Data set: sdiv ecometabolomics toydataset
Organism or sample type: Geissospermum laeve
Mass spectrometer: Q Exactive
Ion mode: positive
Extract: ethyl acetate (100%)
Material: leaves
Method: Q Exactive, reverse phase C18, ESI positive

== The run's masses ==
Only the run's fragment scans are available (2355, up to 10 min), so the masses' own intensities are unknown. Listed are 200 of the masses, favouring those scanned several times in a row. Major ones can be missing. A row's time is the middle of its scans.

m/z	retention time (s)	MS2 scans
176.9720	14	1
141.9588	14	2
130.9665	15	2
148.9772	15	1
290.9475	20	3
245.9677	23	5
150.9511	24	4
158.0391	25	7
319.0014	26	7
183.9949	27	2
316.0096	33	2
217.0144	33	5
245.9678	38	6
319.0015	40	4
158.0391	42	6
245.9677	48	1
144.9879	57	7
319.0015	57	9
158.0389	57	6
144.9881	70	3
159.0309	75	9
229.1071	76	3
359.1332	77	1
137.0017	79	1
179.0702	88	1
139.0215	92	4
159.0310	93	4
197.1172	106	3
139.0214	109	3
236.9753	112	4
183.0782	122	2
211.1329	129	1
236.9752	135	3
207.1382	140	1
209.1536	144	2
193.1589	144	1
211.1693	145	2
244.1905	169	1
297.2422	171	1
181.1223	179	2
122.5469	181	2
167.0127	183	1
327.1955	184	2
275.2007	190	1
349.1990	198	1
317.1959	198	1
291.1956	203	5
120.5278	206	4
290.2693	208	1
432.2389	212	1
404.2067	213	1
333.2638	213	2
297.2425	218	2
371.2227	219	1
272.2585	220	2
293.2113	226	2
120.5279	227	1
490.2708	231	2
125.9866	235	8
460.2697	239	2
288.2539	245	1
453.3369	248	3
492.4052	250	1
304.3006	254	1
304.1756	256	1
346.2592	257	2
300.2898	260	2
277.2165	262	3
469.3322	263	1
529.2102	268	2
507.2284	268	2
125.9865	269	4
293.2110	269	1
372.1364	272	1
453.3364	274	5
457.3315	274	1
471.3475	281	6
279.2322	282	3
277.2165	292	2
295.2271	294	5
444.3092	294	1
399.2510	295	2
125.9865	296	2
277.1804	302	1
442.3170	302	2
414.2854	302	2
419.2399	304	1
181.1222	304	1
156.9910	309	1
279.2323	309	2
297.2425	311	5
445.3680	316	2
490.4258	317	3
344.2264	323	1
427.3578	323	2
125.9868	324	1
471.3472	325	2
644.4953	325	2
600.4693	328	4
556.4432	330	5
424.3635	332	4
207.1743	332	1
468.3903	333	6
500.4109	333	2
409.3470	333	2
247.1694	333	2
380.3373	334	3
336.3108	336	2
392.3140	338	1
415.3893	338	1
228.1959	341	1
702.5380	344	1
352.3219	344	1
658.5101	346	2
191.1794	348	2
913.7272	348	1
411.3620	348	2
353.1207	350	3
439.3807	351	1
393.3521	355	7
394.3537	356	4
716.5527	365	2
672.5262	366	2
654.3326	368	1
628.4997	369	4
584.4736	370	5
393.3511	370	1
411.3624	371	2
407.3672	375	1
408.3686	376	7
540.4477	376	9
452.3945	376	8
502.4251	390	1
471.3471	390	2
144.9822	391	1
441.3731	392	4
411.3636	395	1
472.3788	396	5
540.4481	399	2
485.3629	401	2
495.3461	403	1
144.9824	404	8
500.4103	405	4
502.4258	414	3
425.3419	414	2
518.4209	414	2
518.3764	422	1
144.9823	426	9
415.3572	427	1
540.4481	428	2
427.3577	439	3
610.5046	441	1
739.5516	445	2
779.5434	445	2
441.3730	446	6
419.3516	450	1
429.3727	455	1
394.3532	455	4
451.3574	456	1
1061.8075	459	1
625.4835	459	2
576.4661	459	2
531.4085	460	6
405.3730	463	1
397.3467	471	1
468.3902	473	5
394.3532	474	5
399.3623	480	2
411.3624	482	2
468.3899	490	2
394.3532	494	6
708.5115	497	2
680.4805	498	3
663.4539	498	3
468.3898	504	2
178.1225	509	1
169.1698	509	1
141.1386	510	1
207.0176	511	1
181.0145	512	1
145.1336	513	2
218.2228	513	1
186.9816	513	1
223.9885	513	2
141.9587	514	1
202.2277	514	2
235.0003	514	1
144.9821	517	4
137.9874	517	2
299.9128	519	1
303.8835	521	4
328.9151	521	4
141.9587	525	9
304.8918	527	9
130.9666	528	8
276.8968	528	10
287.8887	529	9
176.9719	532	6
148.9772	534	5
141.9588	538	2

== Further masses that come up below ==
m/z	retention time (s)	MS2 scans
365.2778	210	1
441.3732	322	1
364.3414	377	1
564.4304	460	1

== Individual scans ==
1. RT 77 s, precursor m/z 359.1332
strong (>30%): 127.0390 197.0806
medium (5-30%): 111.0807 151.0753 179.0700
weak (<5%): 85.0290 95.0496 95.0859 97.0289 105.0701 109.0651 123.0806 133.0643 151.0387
[M+H]+ of sweroside (C16H22O9); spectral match. C1CC2C(=COC(OC3OC(CO)C(O)C(O)C3O)C2C=C)C(=O)O1 No standard was run, so an isomer is possible.
Peaks: 85.0290 C4H5O2+; 95.0496 C6H7O+; 95.0859 C7H11+; 97.0289 C5H5O2+; 105.0701 C8H9+; 109.0651 C7H9O+; 111.0807 C7H11O+; 123.0806 C8H11O+; 127.0390 C6H7O3+; 133.0643 C9H9O+; 151.0387 C8H7O3+; 151.0753 C9H11O2+; 179.0700 C10H11O3+; 197.0806 C10H13O4+

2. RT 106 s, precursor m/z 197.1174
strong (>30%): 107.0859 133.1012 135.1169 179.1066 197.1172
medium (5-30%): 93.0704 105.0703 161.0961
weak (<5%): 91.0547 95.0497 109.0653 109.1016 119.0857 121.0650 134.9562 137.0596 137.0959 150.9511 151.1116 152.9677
Putatively Loliolide (C11H16O3, [M+H]+): CC1(C)CC(O)CC2(C)OC(=O)C=C12.
Peaks: 91.0547 C7H7+; 93.0704 C7H9+; 95.0497 C6H7O+; 105.0703 C8H9+; 107.0859 C8H11+; 109.0653 C7H9O+; 109.1016 C8H13+; 119.0857 C9H11+; 121.0650 C8H9O+; 133.1012 C10H13+; 135.1169 C10H15+; 137.0596 C8H9O2+; 137.0959 C9H13O+; 151.1116 C10H15O+; 161.0961 C11H13O+; 179.1066 C11H15O2+; 197.1172 C11H17O3+ (precursor)

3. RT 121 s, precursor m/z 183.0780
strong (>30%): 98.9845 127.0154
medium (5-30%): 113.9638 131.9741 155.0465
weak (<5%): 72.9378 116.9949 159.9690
C6H15O4P, seen as [M+H]+; assigned to Triethyl phosphate, CCOP(=O)(OCC)OCC. Class: Organic phosphoric acids and derivatives.
Chance of each structure for C6H15O4P [M+H]+: Triethyl phosphate, CCOP(=O)(OCC)OCC (97%); none of these (3%)
Peaks: 98.9845 H4O4P+; 127.0154 C2H8O4P+; 155.0465 C4H12O4P+

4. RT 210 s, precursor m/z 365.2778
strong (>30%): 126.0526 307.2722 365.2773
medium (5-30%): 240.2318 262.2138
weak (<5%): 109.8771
Lauramidopropyl betaine, CCCCCCCCCCCC(=O)NCCC[N+](C)(C)CC(=O)[O-] or a close isomer (C19H38N2O3, [M+Na]+).
Peaks: 126.0526 C4H9NNaO2+; 240.2318 C15H30NO+; 262.2138 C15H29NNaO+; 307.2722 C17H36N2NaO+; 365.2773 C19H38N2NaO3+ (precursor)

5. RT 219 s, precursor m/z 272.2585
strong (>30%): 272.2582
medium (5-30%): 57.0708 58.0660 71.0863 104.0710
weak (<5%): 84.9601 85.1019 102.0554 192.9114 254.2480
Likely 2-(Dodecyldimethylammonio)acetate, CCCCCCCCCCCC[N+](C)(C)CC(=O)[O-] or a close isomer (C16H33NO2, [M+H]+). Class: Carboxylic acids and derivatives.
Peaks: 57.0708 C4H9+; 58.0660 C3H8N+; 71.0863 C5H11+; 85.1019 C6H13+; 104.0710 C4H10NO2+; 272.2582 C16H34NO2+ (precursor)

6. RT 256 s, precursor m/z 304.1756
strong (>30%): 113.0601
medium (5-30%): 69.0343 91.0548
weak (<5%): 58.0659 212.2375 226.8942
[M+NH4]+ of C14H22O6, probably C=C(C)C(=O)OCCOCCOCCOC(=O)C(=C)C.
Chance of each structure for C14H22O6 [M+NH4]+: C=C(C)C(=O)OCCOCCOCCOC(=O)C(=C)C (75%); none of these (25%)
Peaks: 69.0343 C4H5O+ (*C(=O)C(=C)C); 91.0548 C7H7+; 113.0601 C6H9O2+ (*CCOC(=O)C(=C)C)

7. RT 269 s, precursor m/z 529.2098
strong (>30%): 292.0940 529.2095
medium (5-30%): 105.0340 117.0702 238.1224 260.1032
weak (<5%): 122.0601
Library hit: Asperphenamate; C32H30N2O4; [M+Na]+; O=C(NC(COC(=O)C(Cc1ccccc1)NC(=O)c1ccccc1)Cc1ccccc1)c1ccccc1.
Peaks: 105.0340 C7H5O+ benzoyl; 117.0702 C9H9+; 122.0601 C7H8NO+ (*NC(=O)c1ccccc1); 238.1224 C16H16NO+ (*CC(Cc1ccccc1)NC(=O)c1ccccc1); 260.1032 C13H17NaO4+•; 292.0940 C16H15NNaO3+; 529.2095 C32H30N2NaO4+ (precursor)

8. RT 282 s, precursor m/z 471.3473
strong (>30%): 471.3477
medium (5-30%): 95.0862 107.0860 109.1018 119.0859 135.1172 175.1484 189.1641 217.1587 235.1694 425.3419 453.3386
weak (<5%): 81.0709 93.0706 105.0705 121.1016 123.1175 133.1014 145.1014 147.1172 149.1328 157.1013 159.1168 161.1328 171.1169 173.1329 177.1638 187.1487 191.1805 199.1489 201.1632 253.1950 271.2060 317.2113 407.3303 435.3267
Tentative: enoxolone (C30H46O4, [M+H]+), CC1(C(=O)O)CCC2(C)CCC3(C)C(=CC(=O)C4C5(C)CCC(O)C(C)(C)C5CCC43C)C2C1, or a close isomer. The spectrum does not separate it from CC1(C(=O)O)CCC2(C)CCC3(C)C(=C2C1)CC(=O)C1C2(C)CCC(O)C(C)(C)C2CCC13C.
Peaks: 81.0709 C6H9+; 93.0706 C7H9+; 95.0862 C7H11+; 107.0860 C8H11+; 109.1018 C8H13+; 119.0859 C9H11+; 121.1016 C9H13+; 123.1175 C9H15+; 133.1014 C10H13+; 135.1172 C10H15+; 147.1172 C11H15+; 149.1328 C11H17+; 161.1328 C12H17+; 173.1329 C13H17+; 175.1484 C13H19+; 177.1638 C13H21+; 189.1641 C14H21+; 191.1805 C14H23+; 199.1489 C15H19+; 217.1587 C15H21O+; 235.1694 C15H23O2+; 253.1950 C19H25+; 271.2060 C19H27O+; 317.2113 C20H29O3+; 407.3303 C29H43O+; 425.3419 C29H45O2+; 453.3386 C30H45O3+; 471.3477 C30H47O4+ (precursor)

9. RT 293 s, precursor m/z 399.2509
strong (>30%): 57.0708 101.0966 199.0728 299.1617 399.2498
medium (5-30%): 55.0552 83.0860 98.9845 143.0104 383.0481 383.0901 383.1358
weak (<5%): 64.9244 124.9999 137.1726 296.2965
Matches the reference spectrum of Tri(butoxyethyl)phosphate. Formula C18H39O7P, ion [M+H]+, structure CCCCOCCOP(=O)(OCCOCCCC)OCCOCCCC. Isomers are not excluded.
Peaks: 55.0552 C4H7+; 57.0708 C4H9+; 83.0860 C6H11+; 98.9845 H4O4P+; 101.0966 C6H13O+; 124.9999 C2H6O4P+; 143.0104 C2H8O5P+; 199.0728 C6H16O5P+; 299.1617 C12H28O6P+; 399.2498 C18H40O7P+ (precursor)

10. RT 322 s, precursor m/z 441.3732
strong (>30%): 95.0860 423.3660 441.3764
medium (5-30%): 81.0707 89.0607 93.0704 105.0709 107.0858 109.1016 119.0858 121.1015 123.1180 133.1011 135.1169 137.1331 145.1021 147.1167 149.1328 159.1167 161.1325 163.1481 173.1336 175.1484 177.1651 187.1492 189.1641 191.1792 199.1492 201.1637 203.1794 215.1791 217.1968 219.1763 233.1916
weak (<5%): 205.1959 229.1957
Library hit: 22-Hydoxy-2-hopen-1-one; C30H48O2; [M+H]+; CC(C)(O)C1CCC2(C)C1CCC1(C)C2CCC2C3(C)C(=O)C=CC(C)(C)C3CCC21C. The spectrum does not separate it from Soyaspongenol C (CC1(C)C=CC2(C)CCC3(C)C(=CCC4C5(C)CCC(O)C(C)(CO)C5CCC43C)C2C1).
Peaks: 81.0707 C6H9+; 93.0704 C7H9+; 95.0860 C7H11+; 105.0709 C8H9+; 107.0858 C8H11+; 109.1016 C8H13+; 119.0858 C9H11+; 121.1015 C9H13+; 123.1180 C9H15+; 133.1011 C10H13+; 135.1169 C10H15+; 137.1331 C10H17+; 145.1021 C11H13+; 147.1167 C11H15+; 149.1328 C11H17+; 159.1167 C12H15+; 161.1325 C12H17+; 163.1481 C12H19+; 173.1336 C13H17+; 175.1484 C13H19+; 177.1651 C13H21+; 187.1492 C14H19+; 189.1641 C14H21+; 191.1792 C14H23+; 199.1492 C15H19+; 201.1637 C15H21+; 203.1794 C15H23+; 215.1791 C16H23+; 233.1916 C16H25O+; 441.3764 C30H49O2+ (precursor)

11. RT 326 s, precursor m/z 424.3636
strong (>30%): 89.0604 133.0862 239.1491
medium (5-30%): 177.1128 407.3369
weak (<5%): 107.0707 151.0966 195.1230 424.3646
Likely Laureth-5, CCCCCCCCCCCCOCCOCCOCCOCCOCCO or a close isomer (C22H46O6, [M+NH4]+). Class: Organooxygen compounds.
Chance of each structure for C22H46O6 [M+NH4]+: Laureth-5, CCCCCCCCCCCCOCCOCCOCCOCCOCCO (24%); CCCCCCCCCCC(C)OCCOCCOCCOCCOCCO (17%); CCCCCCCCCC(CC)OCCOCCOCCOCCOCCO (9%); CCCCCCCC(CCCC)OCCOCCOCCOCCOCCO (4%); none of these (46%)
Peaks: 151.0966 C6H15O4+; 195.1230 C8H19O5+; 239.1491 C10H23O6+; 407.3369 C22H47O6+; 424.3646 C22H50NO6+ (precursor)

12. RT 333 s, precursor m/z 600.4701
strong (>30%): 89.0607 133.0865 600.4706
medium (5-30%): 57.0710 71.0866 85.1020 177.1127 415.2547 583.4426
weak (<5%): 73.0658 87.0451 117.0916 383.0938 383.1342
Polidocanol, C30H62O10, [M+NH4]+, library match (level 2). SMILES CCCCCCCCCCCCOCCOCCOCCOCCOCCOCCOCCOCCOCCO Branching and double-bond position are not determined by this spectrum.
Peaks: 71.0866 C5H11+; 73.0658 C4H9O+; 85.1020 C6H13+; 89.0607 C4H9O2+; 117.0916 C6H13O2+; 133.0865 C6H13O3+; 177.1127 C8H17O4+; 583.4426 C30H63O10+; 600.4706 C30H66NO10+ (precursor)

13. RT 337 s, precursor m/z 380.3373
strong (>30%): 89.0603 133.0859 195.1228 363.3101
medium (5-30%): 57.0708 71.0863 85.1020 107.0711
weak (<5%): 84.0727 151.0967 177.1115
Likely 3,6,9,12-Tetraoxatetracosan-1-ol, CCCCCCCCCCCCOCCOCCOCCOCCO or a close isomer (C20H42O5, [M+NH4]+).
Peaks: 57.0708 C4H9+; 71.0863 C5H11+; 85.1020 C6H13+; 107.0711 C4H11O3+; 151.0967 C6H15O4+; 195.1228 C8H19O5+; 363.3101 C20H43O5+

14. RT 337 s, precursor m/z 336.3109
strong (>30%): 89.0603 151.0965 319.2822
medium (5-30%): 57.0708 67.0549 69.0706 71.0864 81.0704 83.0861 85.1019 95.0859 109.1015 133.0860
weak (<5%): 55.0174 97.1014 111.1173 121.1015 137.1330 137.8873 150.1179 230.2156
Likely Triethylene Glycol Monododecyl Ether, CCCCCCCCCCCCOCCOCCOCCO or a close isomer (C18H38O4, [M+NH4]+).
Peaks: 57.0708 C4H9+; 67.0549 C5H7+; 69.0706 C5H9+; 71.0864 C5H11+; 81.0704 C6H9+; 83.0861 C6H11+; 85.1019 C6H13+; 95.0859 C7H11+; 97.1014 C7H13+; 109.1015 C8H13+; 111.1173 C8H15+; 151.0965 C6H15O4+

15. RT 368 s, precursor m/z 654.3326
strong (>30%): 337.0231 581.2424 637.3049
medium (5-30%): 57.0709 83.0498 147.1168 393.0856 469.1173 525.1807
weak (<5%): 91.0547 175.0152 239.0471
[M+NH4]+ of C33H50O8P2; best candidate, uncertain: CC(C)(C)c1ccc(OP2(=O)OCC3(CO2)COP(=O)(Oc2ccc(C(C)(C)C)cc2C(C)(C)C)OC3)c(C(C)(C)C)c1.
Chance of each structure for C33H50O8P2 [M+NH4]+: CC(C)(C)c1ccc(OP2(=O)OCC3(CO2)COP(=O)(Oc2ccc(C(C)(C)C)cc2C(C)(C)C)OC3)c(C(C)(C)C)c1 (66%); none of these (34%)
Peaks: 57.0709 C4H9+; 83.0498 C5H7O+; 147.1168 C11H15+; 239.0471 C11H12O4P+; 337.0231 C11H15O8P2+; 393.0856 C15H23O8P2+; 469.1173 C21H27O8P2+; 525.1807 C25H35O8P2+; 581.2424 C29H43O8P2+; 637.3049 C33H51O8P2+

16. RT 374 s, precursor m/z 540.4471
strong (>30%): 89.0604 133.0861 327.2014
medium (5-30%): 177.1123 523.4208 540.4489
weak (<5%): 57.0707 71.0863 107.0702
Tentatively CCCCCCCCCCCCCCOCCOCCOCCOCCOCCOCCOCCO or a related isomer (C28H58O8, [M+NH4]+).
Peaks: 327.2014 C14H31O8+; 523.4208 C28H59O8+; 540.4489 C28H62NO8+ (precursor)

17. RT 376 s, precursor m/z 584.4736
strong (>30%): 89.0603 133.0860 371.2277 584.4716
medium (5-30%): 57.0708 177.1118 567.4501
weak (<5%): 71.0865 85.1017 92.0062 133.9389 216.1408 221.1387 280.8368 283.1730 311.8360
Likely CCCCCCCCCCCCCCOCCOCCOCCOCCOCCOCCOCCOCCO or a close isomer (C30H62O9, [M+NH4]+). Class: Organooxygen compounds.
Peaks: 57.0708 C4H9+; 71.0865 C5H11+; 85.1017 C6H13+; 89.0603 C4H9O2+; 133.0860 C6H13O3+; 177.1118 C8H17O4+; 371.2277 C16H35O9+; 567.4501 C30H63O9+; 584.4716 C30H66NO9+ (precursor)

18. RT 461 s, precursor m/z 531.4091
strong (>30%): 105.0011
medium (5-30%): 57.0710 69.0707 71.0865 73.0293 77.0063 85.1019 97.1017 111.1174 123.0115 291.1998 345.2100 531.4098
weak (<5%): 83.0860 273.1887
C30H58O5S, [M+H]+: CCCCCCCCCCCCOC(=O)CCSCCC(=O)OCCCCCCC(O)CCCCC or an isomer (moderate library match). Chain, branch and double-bond positions are not determined.
Peaks: 71.0865 C5H11+; 73.0293 C3H5O2+; 77.0063 C2H5OS+; 83.0860 C6H11+; 85.1019 C6H13+; 97.1017 C7H13+; 105.0011 C3H5O2S+; 111.1174 C8H15+; 123.0115 C3H7O3S+; 273.1887 C15H29O2S+; 291.1998 C15H31O3S+; 345.2100 C18H33O4S+; 531.4098 C30H59O5S+ (precursor)

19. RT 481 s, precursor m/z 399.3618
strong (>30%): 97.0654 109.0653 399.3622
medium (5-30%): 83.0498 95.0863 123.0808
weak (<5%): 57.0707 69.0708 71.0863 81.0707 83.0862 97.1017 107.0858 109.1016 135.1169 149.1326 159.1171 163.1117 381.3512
[M+H]+ of C28H46O; best candidate, uncertain: campest-4-en-3-one, CC(C)C(C)CCC(C)C1CCC2C3CCC4=CC(=O)CCC4(C)C3CCC12C.
Chance of each structure for C28H46O [M+H]+: campest-4-en-3-one, CC(C)C(C)CCC(C)C1CCC2C3CCC4=CC(=O)CCC4(C)C3CCC12C (70%); CCC(C)CCCC(C)C1CCC2C3CCC4=CC(=O)CCC4(C)C3CCC12C (3%); none of these (27%)
Peaks: 57.0707 C4H9+; 71.0863 C5H11+; 81.0707 C6H9+; 83.0498 C5H7O+; 95.0863 C7H11+; 97.0654 C6H9O+; 107.0858 C8H11+; 109.0653 C7H9O+; 109.1016 C8H13+; 123.0808 C8H11O+; 381.3512 C28H45+; 399.3622 C28H47O+ (precursor)

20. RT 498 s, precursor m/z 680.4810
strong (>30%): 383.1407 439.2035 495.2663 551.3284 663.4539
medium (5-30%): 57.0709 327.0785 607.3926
[M+NH4]+ of C42H63O4P, probably Tris(2,4-di-tert-butylphenyl)phosphate, CC(C)(C)c1ccc(OP(=O)(Oc2ccc(C(C)(C)C)cc2C(C)(C)C)Oc2ccc(C(C)(C)C)cc2C(C)(C)C)c(C(C)(C)C)c1. Class: Organic phosphoric acids and derivatives.
Chance of each structure for C42H63O4P [M+NH4]+: Tris(2,4-di-tert-butylphenyl)phosphate, CC(C)(C)c1ccc(OP(=O)(Oc2ccc(C(C)(C)C)cc2C(C)(C)C)Oc2ccc(C(C)(C)C)cc2C(C)(C)C)c(C(C)(C)C)c1 (84%); none of these (16%)
Peaks: 57.0709 C4H9+ (*C(C)(C)C); 327.0785 C18H16O4P+; 383.1407 C22H24O4P+; 439.2035 C26H32O4P+; 495.2663 C30H40O4P+; 551.3284 C34H48O4P+; 607.3926 C38H56O4P+; 663.4539 C42H64O4P+

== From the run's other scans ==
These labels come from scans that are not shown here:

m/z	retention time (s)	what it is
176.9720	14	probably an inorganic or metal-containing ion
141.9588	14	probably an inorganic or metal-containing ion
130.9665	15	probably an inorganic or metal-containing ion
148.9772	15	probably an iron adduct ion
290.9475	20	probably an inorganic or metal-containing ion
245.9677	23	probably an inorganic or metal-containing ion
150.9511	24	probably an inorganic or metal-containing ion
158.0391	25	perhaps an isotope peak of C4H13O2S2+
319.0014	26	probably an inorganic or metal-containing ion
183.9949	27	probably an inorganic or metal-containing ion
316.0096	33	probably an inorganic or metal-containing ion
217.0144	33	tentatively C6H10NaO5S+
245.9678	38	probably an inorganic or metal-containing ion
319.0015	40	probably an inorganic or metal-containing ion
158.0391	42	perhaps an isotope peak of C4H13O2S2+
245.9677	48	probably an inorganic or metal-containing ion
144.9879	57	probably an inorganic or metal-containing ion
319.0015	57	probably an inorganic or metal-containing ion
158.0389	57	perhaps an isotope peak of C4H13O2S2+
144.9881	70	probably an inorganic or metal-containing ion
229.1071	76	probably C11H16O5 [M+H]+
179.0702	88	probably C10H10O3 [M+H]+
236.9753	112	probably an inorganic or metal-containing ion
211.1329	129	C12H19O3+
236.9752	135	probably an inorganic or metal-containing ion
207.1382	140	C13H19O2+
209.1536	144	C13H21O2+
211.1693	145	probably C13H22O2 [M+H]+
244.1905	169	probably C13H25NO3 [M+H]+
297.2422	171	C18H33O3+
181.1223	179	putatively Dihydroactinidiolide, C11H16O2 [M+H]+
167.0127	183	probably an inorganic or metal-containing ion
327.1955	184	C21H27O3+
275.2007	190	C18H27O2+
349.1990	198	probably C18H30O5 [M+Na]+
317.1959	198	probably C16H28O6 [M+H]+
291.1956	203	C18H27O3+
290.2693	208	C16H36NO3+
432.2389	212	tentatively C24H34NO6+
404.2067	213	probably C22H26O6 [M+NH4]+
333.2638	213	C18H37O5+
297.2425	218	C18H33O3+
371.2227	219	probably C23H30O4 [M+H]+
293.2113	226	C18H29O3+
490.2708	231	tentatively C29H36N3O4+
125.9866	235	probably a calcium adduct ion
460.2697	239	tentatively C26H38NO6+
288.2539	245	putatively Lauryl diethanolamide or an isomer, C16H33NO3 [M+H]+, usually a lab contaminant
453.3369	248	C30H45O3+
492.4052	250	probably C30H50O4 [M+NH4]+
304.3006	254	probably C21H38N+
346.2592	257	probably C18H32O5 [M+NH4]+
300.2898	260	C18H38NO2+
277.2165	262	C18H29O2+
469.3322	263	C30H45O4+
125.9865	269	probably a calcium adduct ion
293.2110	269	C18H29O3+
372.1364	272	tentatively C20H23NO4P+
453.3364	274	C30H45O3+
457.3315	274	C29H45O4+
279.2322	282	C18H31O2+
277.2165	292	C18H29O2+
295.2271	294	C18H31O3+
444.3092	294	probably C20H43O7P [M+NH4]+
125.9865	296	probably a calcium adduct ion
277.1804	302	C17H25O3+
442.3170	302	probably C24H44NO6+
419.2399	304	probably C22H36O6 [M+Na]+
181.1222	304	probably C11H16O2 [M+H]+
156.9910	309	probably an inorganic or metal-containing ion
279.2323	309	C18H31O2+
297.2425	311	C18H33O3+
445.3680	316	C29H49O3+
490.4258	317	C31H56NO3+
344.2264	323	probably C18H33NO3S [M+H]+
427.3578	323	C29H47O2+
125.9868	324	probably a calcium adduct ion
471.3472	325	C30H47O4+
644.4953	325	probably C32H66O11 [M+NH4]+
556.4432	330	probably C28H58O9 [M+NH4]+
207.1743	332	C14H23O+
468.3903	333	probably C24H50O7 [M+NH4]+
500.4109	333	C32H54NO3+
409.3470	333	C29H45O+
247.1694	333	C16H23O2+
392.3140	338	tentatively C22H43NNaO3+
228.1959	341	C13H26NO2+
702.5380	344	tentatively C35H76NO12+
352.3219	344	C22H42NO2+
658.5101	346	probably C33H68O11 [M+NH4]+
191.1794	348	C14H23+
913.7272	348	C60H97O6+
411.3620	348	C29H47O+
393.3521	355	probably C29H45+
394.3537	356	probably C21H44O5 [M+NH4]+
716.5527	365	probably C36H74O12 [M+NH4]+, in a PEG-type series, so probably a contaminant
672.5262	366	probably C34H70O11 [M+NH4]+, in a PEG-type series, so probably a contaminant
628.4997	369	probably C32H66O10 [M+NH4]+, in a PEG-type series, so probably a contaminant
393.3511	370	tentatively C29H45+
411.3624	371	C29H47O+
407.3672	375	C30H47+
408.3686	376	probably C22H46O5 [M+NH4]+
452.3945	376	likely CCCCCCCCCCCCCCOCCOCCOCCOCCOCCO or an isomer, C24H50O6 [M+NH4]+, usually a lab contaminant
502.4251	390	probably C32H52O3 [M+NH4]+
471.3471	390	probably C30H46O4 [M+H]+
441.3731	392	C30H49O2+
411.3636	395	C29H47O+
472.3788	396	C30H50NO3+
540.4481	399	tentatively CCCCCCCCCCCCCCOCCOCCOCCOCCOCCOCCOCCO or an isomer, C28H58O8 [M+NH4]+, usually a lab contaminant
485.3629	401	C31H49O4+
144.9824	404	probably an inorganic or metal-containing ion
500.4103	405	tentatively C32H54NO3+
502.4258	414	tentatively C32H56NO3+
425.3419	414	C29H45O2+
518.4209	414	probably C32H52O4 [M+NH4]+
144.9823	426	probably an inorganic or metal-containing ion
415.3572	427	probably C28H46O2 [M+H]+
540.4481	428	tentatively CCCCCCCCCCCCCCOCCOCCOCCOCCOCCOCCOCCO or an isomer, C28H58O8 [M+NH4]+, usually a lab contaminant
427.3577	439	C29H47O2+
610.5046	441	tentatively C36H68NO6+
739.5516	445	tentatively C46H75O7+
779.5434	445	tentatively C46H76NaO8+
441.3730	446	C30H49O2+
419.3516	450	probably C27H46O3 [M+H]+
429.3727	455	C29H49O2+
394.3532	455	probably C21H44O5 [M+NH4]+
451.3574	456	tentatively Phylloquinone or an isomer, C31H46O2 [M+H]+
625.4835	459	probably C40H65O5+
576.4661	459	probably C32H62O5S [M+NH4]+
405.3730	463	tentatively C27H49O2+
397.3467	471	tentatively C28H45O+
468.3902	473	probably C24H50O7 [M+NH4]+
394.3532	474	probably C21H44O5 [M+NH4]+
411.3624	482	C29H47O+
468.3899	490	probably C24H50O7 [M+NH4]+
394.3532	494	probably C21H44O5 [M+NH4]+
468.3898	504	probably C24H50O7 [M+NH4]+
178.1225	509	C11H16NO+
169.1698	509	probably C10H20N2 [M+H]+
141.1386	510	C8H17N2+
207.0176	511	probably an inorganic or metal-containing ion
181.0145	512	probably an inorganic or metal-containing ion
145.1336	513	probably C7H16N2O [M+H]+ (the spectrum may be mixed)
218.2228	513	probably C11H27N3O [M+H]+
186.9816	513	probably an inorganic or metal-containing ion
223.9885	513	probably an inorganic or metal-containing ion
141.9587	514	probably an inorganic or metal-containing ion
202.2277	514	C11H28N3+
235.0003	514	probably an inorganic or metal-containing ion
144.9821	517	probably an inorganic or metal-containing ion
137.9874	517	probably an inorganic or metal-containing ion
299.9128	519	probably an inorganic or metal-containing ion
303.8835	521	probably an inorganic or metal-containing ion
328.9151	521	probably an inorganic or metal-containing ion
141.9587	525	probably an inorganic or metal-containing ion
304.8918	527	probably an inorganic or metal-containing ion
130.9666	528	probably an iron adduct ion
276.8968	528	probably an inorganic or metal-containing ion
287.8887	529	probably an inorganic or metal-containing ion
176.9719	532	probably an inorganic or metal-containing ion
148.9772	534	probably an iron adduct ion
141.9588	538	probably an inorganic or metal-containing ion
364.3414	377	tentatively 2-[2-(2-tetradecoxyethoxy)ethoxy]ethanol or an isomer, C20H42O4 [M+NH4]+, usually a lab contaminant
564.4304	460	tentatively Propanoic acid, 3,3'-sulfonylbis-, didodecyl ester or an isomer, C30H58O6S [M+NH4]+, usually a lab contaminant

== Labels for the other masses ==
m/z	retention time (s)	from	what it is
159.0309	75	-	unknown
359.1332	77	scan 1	putatively sweroside or an isomer, C16H22O9 [M+H]+
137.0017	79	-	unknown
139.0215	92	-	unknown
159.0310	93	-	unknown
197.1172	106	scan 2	putatively Loliolide, C11H16O3 [M+H]+
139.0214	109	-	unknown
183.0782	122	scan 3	Triethyl phosphate, C6H15O4P [M+H]+, usually a lab contaminant
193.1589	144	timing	probably [M+H-H2O]+ of the molecule that gives 211.1693 (C13H22O2)
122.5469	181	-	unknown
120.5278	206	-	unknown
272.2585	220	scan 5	likely 2-(Dodecyldimethylammonio)acetate or an isomer, C16H33NO2 [M+H]+, usually a lab contaminant
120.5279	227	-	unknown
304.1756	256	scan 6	likely C=C(C)C(=O)OCCOCCOCCOC(=O)C(=C)C, C14H22O6 [M+NH4]+, usually a lab contaminant
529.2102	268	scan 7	putatively Asperphenamate, C32H30N2O4 [M+Na]+
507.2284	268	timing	probably [M+H]+ of the molecule that gives 529.2102 (putatively Asperphenamate)
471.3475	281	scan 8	tentatively enoxolone or an isomer, C30H46O4 [M+H]+
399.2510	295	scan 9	putatively Tri(butoxyethyl)phosphate, C18H39O7P [M+H]+, usually a lab contaminant
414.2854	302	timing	probably [M+NH4]+ of the molecule that gives 419.2399 (C22H36O6)
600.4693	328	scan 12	putatively Polidocanol or an isomer, C30H62O10 [M+NH4]+, usually a lab contaminant
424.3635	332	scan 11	likely Laureth-5 or an isomer, C22H46O6 [M+NH4]+, usually a lab contaminant
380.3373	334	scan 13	likely 3,6,9,12-Tetraoxatetracosan-1-ol or an isomer, C20H42O5 [M+NH4]+, usually a lab contaminant
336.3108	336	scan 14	likely Triethylene Glycol Monododecyl Ether or an isomer, C18H38O4 [M+NH4]+, usually a lab contaminant
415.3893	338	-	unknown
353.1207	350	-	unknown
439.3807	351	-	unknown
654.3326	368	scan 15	tentatively CC(C)(C)c1ccc(OP2(=O)OCC3(CO2)COP(=O)(Oc2ccc(C(C)(C)C)cc2C(C)(C)C)OC3)c(C(C)(C)C)c1, C33H50O8P2 [M+NH4]+, usually a lab contaminant
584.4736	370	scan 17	likely CCCCCCCCCCCCCCOCCOCCOCCOCCOCCOCCOCCOCCO or an isomer, C30H62O9 [M+NH4]+, usually a lab contaminant
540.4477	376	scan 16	tentatively CCCCCCCCCCCCCCOCCOCCOCCOCCOCCOCCOCCO or an isomer, C28H58O8 [M+NH4]+, usually a lab contaminant
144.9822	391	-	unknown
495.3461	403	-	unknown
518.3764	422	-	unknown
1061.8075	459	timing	probably [2M+H]+ of the molecule that gives 531.4085 (tentatively CCCCCCCCCCCCOC(=O)CCSCCC(=O)OCCCCCCC(O)CCCCC or an isomer), usually a lab contaminant
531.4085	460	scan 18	tentatively CCCCCCCCCCCCOC(=O)CCSCCC(=O)OCCCCCCC(O)CCCCC or an isomer, C30H58O5S [M+H]+, usually a lab contaminant
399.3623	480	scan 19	tentatively campest-4-en-3-one, C28H46O [M+H]+
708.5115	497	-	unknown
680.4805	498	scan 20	likely Tris(2,4-di-tert-butylphenyl)phosphate, C42H63O4P [M+NH4]+, usually a lab contaminant
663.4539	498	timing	probably [M+H]+ of the molecule that gives 680.4805 (likely Tris(2,4-di-tert-butylphenyl)phosphate), usually a lab contaminant
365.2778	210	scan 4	Lauramidopropyl betaine or an isomer, C19H38N2O3 [M+Na]+, usually a lab contaminant
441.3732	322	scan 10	putatively 22-Hydoxy-2-hopen-1-one or an isomer, C30H48O2 [M+H]+

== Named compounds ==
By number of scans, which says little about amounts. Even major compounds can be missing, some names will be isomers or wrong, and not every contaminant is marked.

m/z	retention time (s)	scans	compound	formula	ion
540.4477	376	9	tentatively CCCCCCCCCCCCCCOCCOCCOCCOCCOCCOCCOCCO or an isomer, usually a lab contaminant	C28H58O8	[M+NH4]+
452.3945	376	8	likely CCCCCCCCCCCCCCOCCOCCOCCOCCOCCO or an isomer, usually a lab contaminant	C24H50O6	[M+NH4]+
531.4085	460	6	tentatively CCCCCCCCCCCCOC(=O)CCSCCC(=O)OCCCCCCC(O)CCCCC or an isomer, usually a lab contaminant	C30H58O5S	[M+H]+
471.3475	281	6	tentatively enoxolone or an isomer	C30H46O4	[M+H]+
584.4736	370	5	likely CCCCCCCCCCCCCCOCCOCCOCCOCCOCCOCCOCCOCCO or an isomer, usually a lab contaminant	C30H62O9	[M+NH4]+
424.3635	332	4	likely Laureth-5 or an isomer, usually a lab contaminant	C22H46O6	[M+NH4]+
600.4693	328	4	putatively Polidocanol or an isomer, usually a lab contaminant	C30H62O10	[M+NH4]+
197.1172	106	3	putatively Loliolide	C11H16O3	[M+H]+
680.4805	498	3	likely Tris(2,4-di-tert-butylphenyl)phosphate, usually a lab contaminant	C42H63O4P	[M+NH4]+
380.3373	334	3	likely 3,6,9,12-Tetraoxatetracosan-1-ol or an isomer, usually a lab contaminant	C20H42O5	[M+NH4]+
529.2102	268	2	putatively Asperphenamate	C32H30N2O4	[M+Na]+
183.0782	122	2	Triethyl phosphate, usually a lab contaminant	C6H15O4P	[M+H]+
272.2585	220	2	likely 2-(Dodecyldimethylammonio)acetate or an isomer, usually a lab contaminant	C16H33NO2	[M+H]+
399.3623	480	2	tentatively campest-4-en-3-one	C28H46O	[M+H]+
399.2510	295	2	putatively Tri(butoxyethyl)phosphate, usually a lab contaminant	C18H39O7P	[M+H]+
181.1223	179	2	putatively Dihydroactinidiolide	C11H16O2	[M+H]+
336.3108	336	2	likely Triethylene Glycol Monododecyl Ether or an isomer, usually a lab contaminant	C18H38O4	[M+NH4]+
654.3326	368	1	tentatively CC(C)(C)c1ccc(OP2(=O)OCC3(CO2)COP(=O)(Oc2ccc(C(C)(C)C)cc2C(C)(C)C)OC3)c(C(C)(C)C)c1, usually a lab contaminant	C33H50O8P2	[M+NH4]+
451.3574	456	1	tentatively Phylloquinone or an isomer	C31H46O2	[M+H]+
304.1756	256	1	likely C=C(C)C(=O)OCCOCCOCCOC(=O)C(=C)C, usually a lab contaminant	C14H22O6	[M+NH4]+
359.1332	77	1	putatively sweroside or an isomer	C16H22O9	[M+H]+
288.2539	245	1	putatively Lauryl diethanolamide or an isomer, usually a lab contaminant	C16H33NO3	[M+H]+
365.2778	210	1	Lauramidopropyl betaine or an isomer, usually a lab contaminant	C19H38N2O3	[M+Na]+
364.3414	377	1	tentatively 2-[2-(2-tetradecoxyethoxy)ethoxy]ethanol or an isomer, usually a lab contaminant	C20H42O4	[M+NH4]+
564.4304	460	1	tentatively Propanoic acid, 3,3'-sulfonylbis-, didodecyl ester or an isomer, usually a lab contaminant	C30H58O6S	[M+NH4]+
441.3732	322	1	putatively 22-Hydoxy-2-hopen-1-one or an isomer	C30H48O2	[M+H]+